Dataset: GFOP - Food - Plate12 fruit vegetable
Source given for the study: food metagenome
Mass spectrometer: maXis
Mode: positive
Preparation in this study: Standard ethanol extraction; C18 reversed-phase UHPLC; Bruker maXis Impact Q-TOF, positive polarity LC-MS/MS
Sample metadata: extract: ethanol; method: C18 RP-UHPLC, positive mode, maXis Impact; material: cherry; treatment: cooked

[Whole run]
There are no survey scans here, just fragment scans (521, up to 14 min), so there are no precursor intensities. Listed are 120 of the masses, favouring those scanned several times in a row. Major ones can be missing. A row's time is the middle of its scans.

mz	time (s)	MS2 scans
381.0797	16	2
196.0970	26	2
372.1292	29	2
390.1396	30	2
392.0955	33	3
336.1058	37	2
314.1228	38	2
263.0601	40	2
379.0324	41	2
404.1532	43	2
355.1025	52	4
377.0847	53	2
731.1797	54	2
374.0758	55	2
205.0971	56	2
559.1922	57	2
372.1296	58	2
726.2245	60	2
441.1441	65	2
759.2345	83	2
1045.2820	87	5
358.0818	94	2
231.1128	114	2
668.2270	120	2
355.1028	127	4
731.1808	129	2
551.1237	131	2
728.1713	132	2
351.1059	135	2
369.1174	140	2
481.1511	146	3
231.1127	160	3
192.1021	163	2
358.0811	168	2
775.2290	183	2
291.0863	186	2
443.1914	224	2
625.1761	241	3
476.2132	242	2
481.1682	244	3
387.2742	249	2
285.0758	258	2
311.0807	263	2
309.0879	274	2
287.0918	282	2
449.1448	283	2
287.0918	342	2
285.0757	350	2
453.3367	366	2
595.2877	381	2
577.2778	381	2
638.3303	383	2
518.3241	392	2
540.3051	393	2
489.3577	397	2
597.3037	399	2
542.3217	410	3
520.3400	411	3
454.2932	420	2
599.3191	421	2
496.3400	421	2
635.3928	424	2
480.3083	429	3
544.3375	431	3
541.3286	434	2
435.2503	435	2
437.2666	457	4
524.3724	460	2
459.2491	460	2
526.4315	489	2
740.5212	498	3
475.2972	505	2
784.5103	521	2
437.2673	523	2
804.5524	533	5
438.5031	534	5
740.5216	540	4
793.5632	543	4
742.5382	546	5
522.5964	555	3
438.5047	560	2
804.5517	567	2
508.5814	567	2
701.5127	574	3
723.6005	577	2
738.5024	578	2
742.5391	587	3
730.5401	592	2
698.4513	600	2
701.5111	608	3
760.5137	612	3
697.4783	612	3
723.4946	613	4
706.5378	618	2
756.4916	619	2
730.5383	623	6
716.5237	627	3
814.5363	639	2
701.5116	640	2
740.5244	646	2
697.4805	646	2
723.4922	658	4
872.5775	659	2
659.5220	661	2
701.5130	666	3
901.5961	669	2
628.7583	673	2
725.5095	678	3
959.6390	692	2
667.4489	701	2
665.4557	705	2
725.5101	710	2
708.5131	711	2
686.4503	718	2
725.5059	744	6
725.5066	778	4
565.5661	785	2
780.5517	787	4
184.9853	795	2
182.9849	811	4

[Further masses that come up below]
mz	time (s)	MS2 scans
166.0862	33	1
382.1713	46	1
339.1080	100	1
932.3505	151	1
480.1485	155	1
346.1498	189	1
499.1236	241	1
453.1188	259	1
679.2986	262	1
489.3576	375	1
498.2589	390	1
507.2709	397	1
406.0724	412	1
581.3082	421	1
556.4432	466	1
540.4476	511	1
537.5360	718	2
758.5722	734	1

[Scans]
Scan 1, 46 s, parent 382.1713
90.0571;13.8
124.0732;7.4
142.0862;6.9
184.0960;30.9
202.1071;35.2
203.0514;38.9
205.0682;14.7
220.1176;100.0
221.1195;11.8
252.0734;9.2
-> Tentatively CC(C)(COC1OC(CO)C(O)C(O)C1O)C(O)C(=O)NCCC(=O)O or a related isomer (C15H27NO10, [M+H]+). (p = 0.56). Class: Fatty Acyls.
Chance of each structure for C15H27NO10 [M+H]+:
- CC(C)(COC1OC(CO)C(O)C(O)C1O)C(O)C(=O)NCCC(=O)O, p=0.24
- something else, p=0.76
Fragment ions:
- m/z 220.1176 C9H18NO5+
- m/z 202.1071 C9H16NO4+
- m/z 184.0960 C9H14NO3+
- m/z 142.0862 C7H12NO2+

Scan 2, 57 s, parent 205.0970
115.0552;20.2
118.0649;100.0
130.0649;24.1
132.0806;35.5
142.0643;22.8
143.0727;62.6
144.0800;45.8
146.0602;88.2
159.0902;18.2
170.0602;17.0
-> Level 2: Tryptophan | C11H12N2O2 | [M+H]+ | NC(Cc1c[nH]c2ccccc12)C(=O)O Regioisomers cannot be ruled out by MS2. Belongs to Organoheterocyclic compounds / Indoles and derivatives.
Fragment ions:
- m/z 170.0602 C11H8NO+ loss of H2O + NH3
- m/z 146.0602 C9H8NO+ loss of C2H5NO
- m/z 144.0800 C10H10N+ loss of CH3NO2
- m/z 143.0727 C10H9N+•
- m/z 142.0643 C10H8N+ loss of CH5NO2
- m/z 132.0806 C9H10N+ (piece *Cc1c[nH]c2ccccc12)
- m/z 130.0649 C9H8N+ indolylmethyl (quinolinium)
- m/z 118.0649 C8H8N+ (piece *c1c[nH]c2ccccc12)

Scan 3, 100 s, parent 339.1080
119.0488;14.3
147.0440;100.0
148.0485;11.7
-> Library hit: 1,3,4-trihydroxy-5-[(E)-3-(4-hydroxyphenyl)prop-2-enoyl]oxycyclohexane-1-carboxylic acid; C16H18O8; [M+H]+; O=C(C=Cc1ccc(O)cc1)OC1CC(O)(C(=O)O)CC(O)C1O. The spectrum does not separate it from 4-P-Coumaroylquinic acid (O=C(C=Cc1ccc(O)cc1)OC1C(O)CC(O)(C(=O)O)CC1O). Belongs to Organooxygen compounds.
Fragment ions:
- m/z 147.0440 C9H7O2+
- m/z 119.0488 C8H7O+

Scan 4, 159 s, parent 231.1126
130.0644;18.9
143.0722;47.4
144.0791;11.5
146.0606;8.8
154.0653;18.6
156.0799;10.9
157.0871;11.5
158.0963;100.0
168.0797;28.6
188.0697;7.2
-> [M+H]+ of Tetrahydroharman-3-carboxylic acid (C13H14N2O2); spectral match. c12ccccc1[nH]c1c2CC(C(=O)O)NC1C Stereochemistry is not determined. Class: Harmala alkaloids.
Fragment ions:
- m/z 188.0697 C11H10NO2+ loss of C2H5N
- m/z 168.0797 C12H10N+ loss of CH5NO2
- m/z 158.0963 C11H12N+ loss of C2H3NO2
- m/z 156.0799 C11H10N+ loss of C2H5NO2
- m/z 154.0653 C11H8N+ loss of C2H7NO2
- m/z 146.0606 C9H8NO+ loss of C4H7NO
- m/z 143.0722 C10H9N+•
- m/z 130.0644 C9H8N+ indolylmethyl (quinolinium)

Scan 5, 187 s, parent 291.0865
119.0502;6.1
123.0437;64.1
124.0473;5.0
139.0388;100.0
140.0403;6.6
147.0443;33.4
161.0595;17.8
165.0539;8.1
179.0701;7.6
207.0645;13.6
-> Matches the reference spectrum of epicatechin. Formula C15H14O6, ion [M+H]+, structure Oc1cc(O)c2c(c1)OC(c1ccc(O)c(O)c1)C(O)C2. Could also be 3`,4,4`,5,7-Pentahydroxyflavan (Oc1cc(O)c2c(c1)OC(c1ccc(O)c(O)c1)CC2O).
Fragment ions:
- m/z 207.0645 C11H11O4+ loss of C4H4O2
- m/z 179.0701 C10H11O3+
- m/z 165.0539 C9H9O3+
- m/z 161.0595 C10H9O2+
- m/z 147.0443 C9H7O2+
- m/z 139.0388 C7H7O3+
- m/z 123.0437 C7H7O2+

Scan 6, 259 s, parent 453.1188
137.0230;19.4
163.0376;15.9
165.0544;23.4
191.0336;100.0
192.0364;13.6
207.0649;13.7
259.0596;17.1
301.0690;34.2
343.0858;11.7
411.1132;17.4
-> Tentatively Cinchonain-Ib, O=C1CC(c2ccc(O)c(O)c2)c2c(cc(O)c3c2OC(c2ccc(O)c(O)c2)C(O)C3)O1 or a related isomer (C24H20O9, [M+H]+). (p = 0.53). Class: Flavonoids.
Chance of each structure for C24H20O9 [M+H]+:
- Cinchonain-Ib, O=C1CC(c2ccc(O)c(O)c2)c2c(cc(O)c3c2OC(c2ccc(O)c(O)c2)C(O)C3)O1, p=0.39
- cinchonain Id, O=C1CC(c2ccc(O)c(O)c2)c2c(O)cc3c(c2O1)CC(O)C(c1ccc(O)c(O)c1)O3, p=0.05
- O=C1CC(c2ccc(O)c(O)c2)c2c(cc3c(c2O)CC(O)C(c2ccc(O)c(O)c2)O3)O1, p=0.04
- something else, p=0.52
Fragment ions:
- m/z 301.0690 C16H13O6+
- m/z 259.0596 C14H11O5+
- m/z 207.0649 C11H11O4+
- m/z 191.0336 C10H7O4+
- m/z 165.0544 C9H9O3+
- m/z 137.0230 C7H5O3+

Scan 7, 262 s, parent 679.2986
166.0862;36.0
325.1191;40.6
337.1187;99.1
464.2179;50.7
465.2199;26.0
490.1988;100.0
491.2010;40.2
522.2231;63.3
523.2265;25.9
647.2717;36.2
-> Tentatively Hv-NCC-1, COC(=O)C1C(=O)c2c([nH]c(Cc3[nH]c(C=O)c(C)c3CCO)c2C)C1c1[nH]c(CC2NC(=O)C(C(O)CO)=C2C)c(C)c1CCC(=O)O (C35H42N4O10, [M+H]+). (p = 0.68). Class: Tetrapyrroles and derivatives.
Chance of each structure for C35H42N4O10 [M+H]+:
- Hv-NCC-1, COC(=O)C1C(=O)c2c([nH]c(Cc3[nH]c(C=O)c(C)c3CCO)c2C)C1c1[nH]c(CC2NC(=O)C(C(O)CO)=C2C)c(C)c1CCC(=O)O, p=0.68
- something else, p=0.32
Fragment ions:
- m/z 647.2717 C34H39N4O9+ loss of CH4O
- m/z 522.2231 C28H32N3O7+
- m/z 465.2199 C18H33N4O10+
- m/z 464.2179 C26H30N3O5+
- m/z 337.1187 C19H17N2O4+
- m/z 325.1191 C18H17N2O4+
- m/z 166.0862 C9H12NO2+

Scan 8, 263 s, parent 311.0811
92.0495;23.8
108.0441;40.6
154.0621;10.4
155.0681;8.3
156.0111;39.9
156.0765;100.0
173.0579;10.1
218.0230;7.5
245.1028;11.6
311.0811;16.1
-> Likely Sulfadimethoxine, COc1cc(NS(=O)(=O)c2ccc(N)cc2)nc(OC)n1 (C12H14N4O4S, [M+H]+). (p = 0.79). Class: Benzene and substituted derivatives.
Chance of each structure for C12H14N4O4S [M+H]+:
- Sulfadimethoxine, COc1cc(NS(=O)(=O)c2ccc(N)cc2)nc(OC)n1, p=0.79
- sulphamoprine, COc1cc(OC)nc(NS(=O)(=O)c2ccc(N)cc2)n1, p=0.09
- Sulfadoxine, COc1ncnc(NS(=O)(=O)c2ccc(N)cc2)c1OC, p=0.05
- something else, p=0.07
Fragment ions:
- m/z 311.0811 C12H15N4O4S+ precursor
- m/z 245.1028 C12H13N4O2+ loss of H2O2S
- m/z 218.0230 C6H8N3O4S+ (piece *S(=O)(=O)Nc1cc(OC)nc(OC)n1)
- m/z 173.0579 C9H7N3O+•
- m/z 156.0765 C6H10N3O2+ (piece *Nc1cc(OC)nc(OC)n1)
- m/z 156.0111 C6H6NO2S+ (piece *S(=O)(=O)c1ccc(N)cc1)
- m/z 154.0621 C8H10O3+•
- m/z 108.0441 C6H6NO+
- m/z 92.0495 C6H6N+ (piece *c1ccc(N)cc1)

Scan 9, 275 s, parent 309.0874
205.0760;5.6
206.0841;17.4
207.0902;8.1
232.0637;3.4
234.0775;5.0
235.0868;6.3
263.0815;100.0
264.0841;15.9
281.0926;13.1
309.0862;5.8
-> Likely Flazin, O=C(O)c1cc2c([nH]c3ccccc32)c(-c2ccc(CO)o2)n1 (C17H12N2O4, [M+H]+). (p = 0.81). Class: Harmala alkaloids.
Chance of each structure for C17H12N2O4 [M+H]+:
- Flazin, O=C(O)c1cc2c([nH]c3ccccc32)c(-c2ccc(CO)o2)n1, p=0.81
- something else, p=0.19
Fragment ions:
- m/z 309.0862 C17H13N2O4+ precursor
- m/z 281.0926 C16H13N2O3+ loss of CO
- m/z 263.0815 C16H11N2O2+ loss of CH2O2
- m/z 235.0868 C15H11N2O+ loss of C2H2O3
- m/z 206.0841 C14H10N2+•
- m/z 205.0760 C14H9N2+

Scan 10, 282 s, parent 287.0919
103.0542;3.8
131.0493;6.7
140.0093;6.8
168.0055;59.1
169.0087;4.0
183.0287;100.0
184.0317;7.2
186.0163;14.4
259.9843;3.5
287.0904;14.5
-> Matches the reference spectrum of Dihydrooroxylin A. Formula C16H14O5, ion [M+H]+, structure COc1c(O)cc2c(c1O)C(=O)CC(c1ccccc1)O2. Compound class: Phenylpropanoids and polyketides / Flavonoids.
Fragment ions:
- m/z 287.0904 C16H15O5+ precursor
- m/z 183.0287 C8H7O5+
- m/z 168.0055 C7H4O5+•
- m/z 131.0493 C9H7O+
- m/z 103.0542 C8H7+

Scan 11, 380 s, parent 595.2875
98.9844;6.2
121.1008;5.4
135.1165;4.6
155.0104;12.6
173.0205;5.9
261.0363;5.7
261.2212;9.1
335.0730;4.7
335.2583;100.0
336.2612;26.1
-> Probably LPI 18:3, C27H47O12P, as [M+H]+. (p = 0.78).
Fragment ions:
- m/z 335.2583 C21H35O3+
- m/z 335.0730 C9H20O11P+
- m/z 261.2212 C18H29O+
- m/z 261.0363 C6H14O9P+
- m/z 173.0205 C3H10O6P+
- m/z 155.0104 C3H8O5P+
- m/z 135.1165 C10H15+
- m/z 121.1008 C9H13+
- m/z 98.9844 H4O4P+

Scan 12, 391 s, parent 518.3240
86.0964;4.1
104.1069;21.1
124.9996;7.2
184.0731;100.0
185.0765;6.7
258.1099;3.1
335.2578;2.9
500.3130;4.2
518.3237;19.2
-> Fragments are those of a lysophosphatidylcholine. Mass fits LPC 18:3, C26H48NO7P, as [M+H]+.
Fragment ions:
- m/z 518.3237 C26H49NO7P+ precursor
- m/z 500.3130 C26H47NO6P+ loss of H2O
- m/z 184.0731 C5H15NO4P+
- m/z 124.9996 C2H6O4P+
- m/z 104.1069 C5H14NO+
- m/z 86.0964 C5H12N+

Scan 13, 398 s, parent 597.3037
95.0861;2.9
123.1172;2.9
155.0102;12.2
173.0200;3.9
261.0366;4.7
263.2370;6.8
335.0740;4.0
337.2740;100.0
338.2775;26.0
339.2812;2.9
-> Tentatively the lipid LPI 18:2 (C27H49O12P, [M+H]+). (p = 0.67).
Fragment ions:
- m/z 337.2740 C21H37O3+
- m/z 263.2370 C18H31O+
- m/z 261.0366 C6H14O9P+
- m/z 155.0102 C3H8O5P+

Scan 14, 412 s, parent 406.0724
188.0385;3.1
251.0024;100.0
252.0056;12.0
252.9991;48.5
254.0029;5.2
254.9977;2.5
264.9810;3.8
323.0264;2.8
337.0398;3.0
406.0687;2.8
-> Best structure, with high confidence: Difenoconazole, CC1COC(Cn2cncn2)(c2ccc(Oc3ccc(Cl)cc3)cc2Cl)O1 (C19H17Cl2N3O3, [M+H]+). (p = 0.90). Class: Benzene and substituted derivatives.
Chance of each structure for C19H17Cl2N3O3 [M+H]+:
- Difenoconazole, CC1COC(Cn2cncn2)(c2ccc(Oc3ccc(Cl)cc3)cc2Cl)O1, p=0.90
- something else, p=0.10
Fragment ions:
- m/z 406.0687 C19H18Cl2N3O3+ precursor
- m/z 251.0024 C13H9Cl2O+

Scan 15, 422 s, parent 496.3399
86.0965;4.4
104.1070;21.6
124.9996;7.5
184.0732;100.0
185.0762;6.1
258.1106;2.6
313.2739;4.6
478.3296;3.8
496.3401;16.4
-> Level 3: LPC 16:0 | C24H50NO7P | [M+H]+.
Fragment ions:
- m/z 496.3401 C24H51NO7P+ precursor
- m/z 313.2739 C19H37O3+
- m/z 184.0732 C5H15NO4P+
- m/z 124.9996 C2H6O4P+
- m/z 104.1070 C5H14NO+
- m/z 86.0965 C5H12N+

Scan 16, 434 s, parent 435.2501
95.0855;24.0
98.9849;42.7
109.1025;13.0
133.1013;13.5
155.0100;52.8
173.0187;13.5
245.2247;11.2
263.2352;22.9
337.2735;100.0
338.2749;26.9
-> Tentatively the lipid LPA 18:2 (C21H39O7P, [M+H]+). (p = 0.57).
Fragment ions:
- m/z 337.2735 C21H37O3+ loss of H3PO4
- m/z 155.0100 C3H8O5P+
- m/z 133.1013 C10H13+
- m/z 98.9849 H4O4P+
- m/z 95.0855 C7H11+

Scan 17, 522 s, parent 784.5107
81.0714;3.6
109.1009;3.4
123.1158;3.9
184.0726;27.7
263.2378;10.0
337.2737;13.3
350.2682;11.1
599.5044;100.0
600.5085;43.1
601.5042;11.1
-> Fragments are those of a phosphatidylserine. Mass fits PS 36:4, C42H74NO10P, as [M+H]+. Sum composition; the individual chains are not resolved.
Fragment ions:
- m/z 601.5042 C35H69O7+
- m/z 599.5044 C39H67O4+
- m/z 350.2682 C21H36NO3+
- m/z 337.2737 C21H37O3+
- m/z 263.2378 C18H31O+

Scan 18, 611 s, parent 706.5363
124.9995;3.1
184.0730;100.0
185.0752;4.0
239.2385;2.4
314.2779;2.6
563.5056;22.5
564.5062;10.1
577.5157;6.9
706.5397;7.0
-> [M+H]+ of PC 30:0, C38H76NO8P (rule-based lipid annotation). Sum composition; the individual chains are not resolved.
Fragment ions:
- m/z 706.5397 C38H77NO8P+ precursor
- m/z 577.5157 C37H69O4+
- m/z 563.5056 C36H67O4+
- m/z 184.0730 C5H15NO4P+

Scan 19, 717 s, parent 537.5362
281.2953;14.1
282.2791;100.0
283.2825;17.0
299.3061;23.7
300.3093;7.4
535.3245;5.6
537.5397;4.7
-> Tentatively N-[2-(hexadecanoylamino)ethyl]hexadecanamide, CCCCCCCCCCCCCCCC(=O)NCCNC(=O)CCCCCCCCCCCCCCC or a related isomer (C34H68N2O2, [M+H]+). (p = 0.68). Class: Fatty Acyls.
Fragment ions:
- m/z 537.5397 C34H69N2O2+ precursor
- m/z 299.3061 C18H39N2O+
- m/z 282.2791 C18H36NO+
- m/z 281.2953 C18H37N2+

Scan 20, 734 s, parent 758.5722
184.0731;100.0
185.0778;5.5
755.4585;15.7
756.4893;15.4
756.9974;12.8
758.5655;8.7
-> Lipid: PC 34:2 (C42H80NO8P, [M+H]+). Only the total of carbons and double bonds is known.
Fragment ions:
- m/z 758.5655 C42H81NO8P+ precursor
- m/z 184.0731 C5H15NO4P+

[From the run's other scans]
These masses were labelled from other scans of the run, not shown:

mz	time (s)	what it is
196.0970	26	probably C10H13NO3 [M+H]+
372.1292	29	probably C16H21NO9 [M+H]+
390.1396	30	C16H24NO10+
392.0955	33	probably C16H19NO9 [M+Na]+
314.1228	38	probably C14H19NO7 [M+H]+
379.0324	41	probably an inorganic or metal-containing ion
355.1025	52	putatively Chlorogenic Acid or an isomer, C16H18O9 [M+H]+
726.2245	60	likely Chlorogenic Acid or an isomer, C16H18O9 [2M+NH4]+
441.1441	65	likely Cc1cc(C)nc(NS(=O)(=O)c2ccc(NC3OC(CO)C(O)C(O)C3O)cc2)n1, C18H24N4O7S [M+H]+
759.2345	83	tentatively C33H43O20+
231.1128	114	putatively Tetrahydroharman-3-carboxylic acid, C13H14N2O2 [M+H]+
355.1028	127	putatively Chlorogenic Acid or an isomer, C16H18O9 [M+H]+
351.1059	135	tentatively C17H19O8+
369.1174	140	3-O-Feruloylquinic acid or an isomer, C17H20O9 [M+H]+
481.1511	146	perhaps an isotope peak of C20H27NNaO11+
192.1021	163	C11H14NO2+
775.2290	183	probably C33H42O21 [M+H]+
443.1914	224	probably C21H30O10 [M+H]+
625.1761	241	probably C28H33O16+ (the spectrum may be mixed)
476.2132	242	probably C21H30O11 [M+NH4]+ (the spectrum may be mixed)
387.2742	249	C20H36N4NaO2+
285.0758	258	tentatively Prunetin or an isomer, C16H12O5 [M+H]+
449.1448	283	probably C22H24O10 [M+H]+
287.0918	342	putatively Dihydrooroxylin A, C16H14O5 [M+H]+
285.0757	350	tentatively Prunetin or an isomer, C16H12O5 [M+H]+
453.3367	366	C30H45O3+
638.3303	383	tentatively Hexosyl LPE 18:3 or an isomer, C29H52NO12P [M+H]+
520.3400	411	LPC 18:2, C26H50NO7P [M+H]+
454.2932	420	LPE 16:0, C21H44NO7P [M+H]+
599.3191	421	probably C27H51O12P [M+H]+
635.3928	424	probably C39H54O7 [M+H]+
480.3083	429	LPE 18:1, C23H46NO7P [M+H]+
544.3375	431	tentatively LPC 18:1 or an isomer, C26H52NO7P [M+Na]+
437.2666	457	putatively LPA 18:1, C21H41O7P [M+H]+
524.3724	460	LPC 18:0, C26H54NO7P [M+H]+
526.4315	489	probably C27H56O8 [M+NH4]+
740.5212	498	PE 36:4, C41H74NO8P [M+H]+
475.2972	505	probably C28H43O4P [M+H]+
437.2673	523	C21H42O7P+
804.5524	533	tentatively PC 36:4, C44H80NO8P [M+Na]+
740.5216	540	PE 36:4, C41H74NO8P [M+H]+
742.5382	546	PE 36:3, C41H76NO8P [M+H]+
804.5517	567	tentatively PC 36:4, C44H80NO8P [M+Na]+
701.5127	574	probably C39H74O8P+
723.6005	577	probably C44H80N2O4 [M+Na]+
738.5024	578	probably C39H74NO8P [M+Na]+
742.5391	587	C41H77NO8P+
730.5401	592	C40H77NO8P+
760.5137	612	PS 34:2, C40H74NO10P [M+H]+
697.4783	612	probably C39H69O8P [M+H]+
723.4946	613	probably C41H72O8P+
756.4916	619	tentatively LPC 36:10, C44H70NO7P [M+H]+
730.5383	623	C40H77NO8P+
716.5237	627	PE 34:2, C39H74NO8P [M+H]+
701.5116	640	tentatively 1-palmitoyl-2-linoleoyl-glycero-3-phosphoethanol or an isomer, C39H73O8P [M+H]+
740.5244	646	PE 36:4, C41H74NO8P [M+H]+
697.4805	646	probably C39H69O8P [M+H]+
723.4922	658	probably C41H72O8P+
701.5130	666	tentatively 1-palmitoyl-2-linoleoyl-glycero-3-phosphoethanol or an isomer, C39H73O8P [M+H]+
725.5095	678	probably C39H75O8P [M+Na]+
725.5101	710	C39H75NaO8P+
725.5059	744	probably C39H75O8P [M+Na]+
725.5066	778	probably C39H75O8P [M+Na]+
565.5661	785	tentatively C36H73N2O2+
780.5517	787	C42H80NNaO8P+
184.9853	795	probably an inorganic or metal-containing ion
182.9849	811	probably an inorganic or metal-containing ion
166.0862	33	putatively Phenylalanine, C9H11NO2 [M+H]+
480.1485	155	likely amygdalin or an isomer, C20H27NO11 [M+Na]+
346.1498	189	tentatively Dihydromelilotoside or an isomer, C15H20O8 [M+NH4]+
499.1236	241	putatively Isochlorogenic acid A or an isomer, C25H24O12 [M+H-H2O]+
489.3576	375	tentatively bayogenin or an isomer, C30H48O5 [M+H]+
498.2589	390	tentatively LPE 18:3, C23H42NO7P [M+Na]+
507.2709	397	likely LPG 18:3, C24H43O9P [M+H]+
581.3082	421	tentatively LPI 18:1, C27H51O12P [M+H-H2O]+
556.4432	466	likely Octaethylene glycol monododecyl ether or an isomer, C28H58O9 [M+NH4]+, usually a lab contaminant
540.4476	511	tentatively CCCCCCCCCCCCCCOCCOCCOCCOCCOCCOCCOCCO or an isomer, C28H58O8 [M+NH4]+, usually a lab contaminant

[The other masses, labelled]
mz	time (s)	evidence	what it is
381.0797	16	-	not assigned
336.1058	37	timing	probably [M+Na]+ of the molecule that gives 314.1228 (C14H19NO7)
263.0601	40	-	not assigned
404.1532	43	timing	probably [M+Na]+ of the molecule that gives 382.1713 (C15H27NO10)
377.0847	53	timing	probably [M+Na]+ of the molecule that gives 355.1025 (putatively Chlorogenic Acid or an isomer)
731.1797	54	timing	probably [2M+Na]+ of the molecule that gives 355.1025 (putatively Chlorogenic Acid or an isomer)
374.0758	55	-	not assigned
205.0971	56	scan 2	putatively Tryptophan, C11H12N2O2 [M+H]+
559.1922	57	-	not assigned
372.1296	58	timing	probably [M+NH4]+ of the molecule that gives 726.2245 (likely Chlorogenic Acid or an isomer)
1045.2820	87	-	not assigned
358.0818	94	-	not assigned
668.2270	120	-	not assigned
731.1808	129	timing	probably [2M+Na]+ of the molecule that gives 355.1028 (putatively Chlorogenic Acid or an isomer)
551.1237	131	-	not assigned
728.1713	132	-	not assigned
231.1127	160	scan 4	putatively Tetrahydroharman-3-carboxylic acid, C13H14N2O2 [M+H]+
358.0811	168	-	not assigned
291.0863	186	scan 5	putatively epicatechin or an isomer, C15H14O6 [M+H]+
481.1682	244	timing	probably [M+Na]+ of the molecule that gives 476.2132 (C21H30O11)
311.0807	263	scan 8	likely Sulfadimethoxine, C12H14N4O4S [M+H]+, often an added standard
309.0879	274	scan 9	likely Flazin, C17H12N2O4 [M+H]+
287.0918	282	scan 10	putatively Dihydrooroxylin A, C16H14O5 [M+H]+
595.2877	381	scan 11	likely LPI 18:3, C27H47O12P [M+H]+
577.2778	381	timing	probably [M+H-H2O]+ of the molecule that gives 595.2877 (likely LPI 18:3)
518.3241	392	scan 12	LPC 18:3, C26H48NO7P [M+H]+
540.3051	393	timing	probably [M+Na]+ of the molecule that gives 518.3241 (LPC 18:3)
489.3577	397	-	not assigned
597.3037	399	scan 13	tentatively LPI 18:2, C27H49O12P [M+H]+
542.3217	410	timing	probably [M+Na]+ of the molecule that gives 520.3400 (LPC 18:2)
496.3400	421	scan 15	LPC 16:0, C24H50NO7P [M+H]+
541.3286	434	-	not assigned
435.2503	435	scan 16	tentatively LPA 18:2, C21H39O7P [M+H]+
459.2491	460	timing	probably [M+Na]+ of the molecule that gives 437.2666 (putatively LPA 18:1)
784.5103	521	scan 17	PS 36:4, C42H74NO10P [M+H]+
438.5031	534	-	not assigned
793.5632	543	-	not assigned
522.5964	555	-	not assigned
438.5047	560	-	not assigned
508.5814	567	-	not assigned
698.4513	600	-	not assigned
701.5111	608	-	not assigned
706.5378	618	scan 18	PC 30:0, C38H76NO8P [M+H]+
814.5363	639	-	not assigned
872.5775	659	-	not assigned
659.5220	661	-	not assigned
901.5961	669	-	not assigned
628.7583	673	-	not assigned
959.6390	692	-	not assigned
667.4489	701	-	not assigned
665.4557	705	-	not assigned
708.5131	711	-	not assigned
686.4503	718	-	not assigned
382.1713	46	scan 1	tentatively CC(C)(COC1OC(CO)C(O)C(O)C1O)C(O)C(=O)NCCC(=O)O or an isomer, C15H27NO10 [M+H]+
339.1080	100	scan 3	putatively 1,3,4-trihydroxy-5-[(E)-3-(4-hydroxyphenyl)prop-2-enoyl]oxycyclohexane-1-carboxylic acid or an isomer, C16H18O8 [M+H]+
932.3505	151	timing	probably [2M+NH4]+ of the molecule that gives 480.1485 (likely amygdalin or an isomer)
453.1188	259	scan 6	tentatively Cinchonain-Ib or an isomer, C24H20O9 [M+H]+
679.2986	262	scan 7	tentatively Hv-NCC-1, C35H42N4O10 [M+H]+
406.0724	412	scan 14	Difenoconazole, C19H17Cl2N3O3 [M+H]+
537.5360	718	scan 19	tentatively N-[2-(hexadecanoylamino)ethyl]hexadecanamide or an isomer, C34H68N2O2 [M+H]+, usually a lab contaminant
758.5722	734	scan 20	PC 34:2, C42H80NO8P [M+H]+

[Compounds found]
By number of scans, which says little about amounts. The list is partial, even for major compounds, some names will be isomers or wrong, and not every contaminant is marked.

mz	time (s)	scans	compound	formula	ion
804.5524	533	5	tentatively PC 36:4	C44H80NO8P	[M+Na]+
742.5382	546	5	PE 36:3	C41H76NO8P	[M+H]+
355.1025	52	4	putatively Chlorogenic Acid or an isomer	C16H18O9	[M+H]+
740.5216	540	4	PE 36:4	C41H74NO8P	[M+H]+
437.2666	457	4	putatively LPA 18:1	C21H41O7P	[M+H]+
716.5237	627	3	PE 34:2	C39H74NO8P	[M+H]+
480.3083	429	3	LPE 18:1	C23H46NO7P	[M+H]+
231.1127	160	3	putatively Tetrahydroharman-3-carboxylic acid	C13H14N2O2	[M+H]+
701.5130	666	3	tentatively 1-palmitoyl-2-linoleoyl-glycero-3-phosphoethanol or an isomer	C39H73O8P	[M+H]+
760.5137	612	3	PS 34:2	C40H74NO10P	[M+H]+
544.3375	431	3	tentatively LPC 18:1 or an isomer	C26H52NO7P	[M+Na]+
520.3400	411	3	LPC 18:2	C26H50NO7P	[M+H]+
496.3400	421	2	LPC 16:0	C24H50NO7P	[M+H]+
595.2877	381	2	likely LPI 18:3	C27H47O12P	[M+H]+
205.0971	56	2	putatively Tryptophan	C11H12N2O2	[M+H]+
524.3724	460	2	LPC 18:0	C26H54NO7P	[M+H]+
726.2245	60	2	likely Chlorogenic Acid or an isomer	C16H18O9	[2M+NH4]+
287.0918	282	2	putatively Dihydrooroxylin A	C16H14O5	[M+H]+
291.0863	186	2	putatively epicatechin or an isomer	C15H14O6	[M+H]+
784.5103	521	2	PS 36:4	C42H74NO10P	[M+H]+
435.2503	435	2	tentatively LPA 18:2	C21H39O7P	[M+H]+
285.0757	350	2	tentatively Prunetin or an isomer	C16H12O5	[M+H]+
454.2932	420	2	LPE 16:0	C21H44NO7P	[M+H]+
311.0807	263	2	likely Sulfadimethoxine, often an added standard	C12H14N4O4S	[M+H]+
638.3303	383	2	tentatively Hexosyl LPE 18:3 or an isomer	C29H52NO12P	[M+H]+
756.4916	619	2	tentatively LPC 36:10	C44H70NO7P	[M+H]+
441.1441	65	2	likely Cc1cc(C)nc(NS(=O)(=O)c2ccc(NC3OC(CO)C(O)C(O)C3O)cc2)n1	C18H24N4O7S	[M+H]+
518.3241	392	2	LPC 18:3	C26H48NO7P	[M+H]+
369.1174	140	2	3-O-Feruloylquinic acid or an isomer	C17H20O9	[M+H]+
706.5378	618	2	PC 30:0	C38H76NO8P	[M+H]+
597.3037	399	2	tentatively LPI 18:2	C27H49O12P	[M+H]+
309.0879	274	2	likely Flazin	C17H12N2O4	[M+H]+
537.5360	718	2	tentatively N-[2-(hexadecanoylamino)ethyl]hexadecanamide or an isomer, usually a lab contaminant	C34H68N2O2	[M+H]+
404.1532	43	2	tentatively CC(C)(COC1OC(CO)C(O)C(O)C1O)C(O)C(=O)NCCC(=O)O or an isomer	C15H27NO10	probably [M+Na]+
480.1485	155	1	likely amygdalin or an isomer	C20H27NO11	[M+Na]+
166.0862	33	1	putatively Phenylalanine	C9H11NO2	[M+H]+
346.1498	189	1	tentatively Dihydromelilotoside or an isomer	C15H20O8	[M+NH4]+
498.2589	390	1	tentatively LPE 18:3	C23H42NO7P	[M+Na]+
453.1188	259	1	tentatively Cinchonain-Ib or an isomer	C24H20O9	[M+H]+
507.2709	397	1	likely LPG 18:3	C24H43O9P	[M+H]+
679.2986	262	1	tentatively Hv-NCC-1	C35H42N4O10	[M+H]+
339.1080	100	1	putatively 1,3,4-trihydroxy-5-[(E)-3-(4-hydroxyphenyl)prop-2-enoyl]oxycyclohexane-1-carboxylic acid or an isomer	C16H18O8	[M+H]+
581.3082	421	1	tentatively LPI 18:1	C27H51O12P	[M+H-H2O]+
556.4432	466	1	likely Octaethylene glycol monododecyl ether or an isomer, usually a lab contaminant	C28H58O9	[M+NH4]+
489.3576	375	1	tentatively bayogenin or an isomer	C30H48O5	[M+H]+
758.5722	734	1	PC 34:2	C42H80NO8P	[M+H]+
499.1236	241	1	putatively Isochlorogenic acid A or an isomer	C25H24O12	[M+H-H2O]+
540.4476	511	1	tentatively CCCCCCCCCCCCCCOCCOCCOCCOCCOCCOCCOCCO or an isomer, usually a lab contaminant	C28H58O8	[M+NH4]+
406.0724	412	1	Difenoconazole	C19H17Cl2N3O3	[M+H]+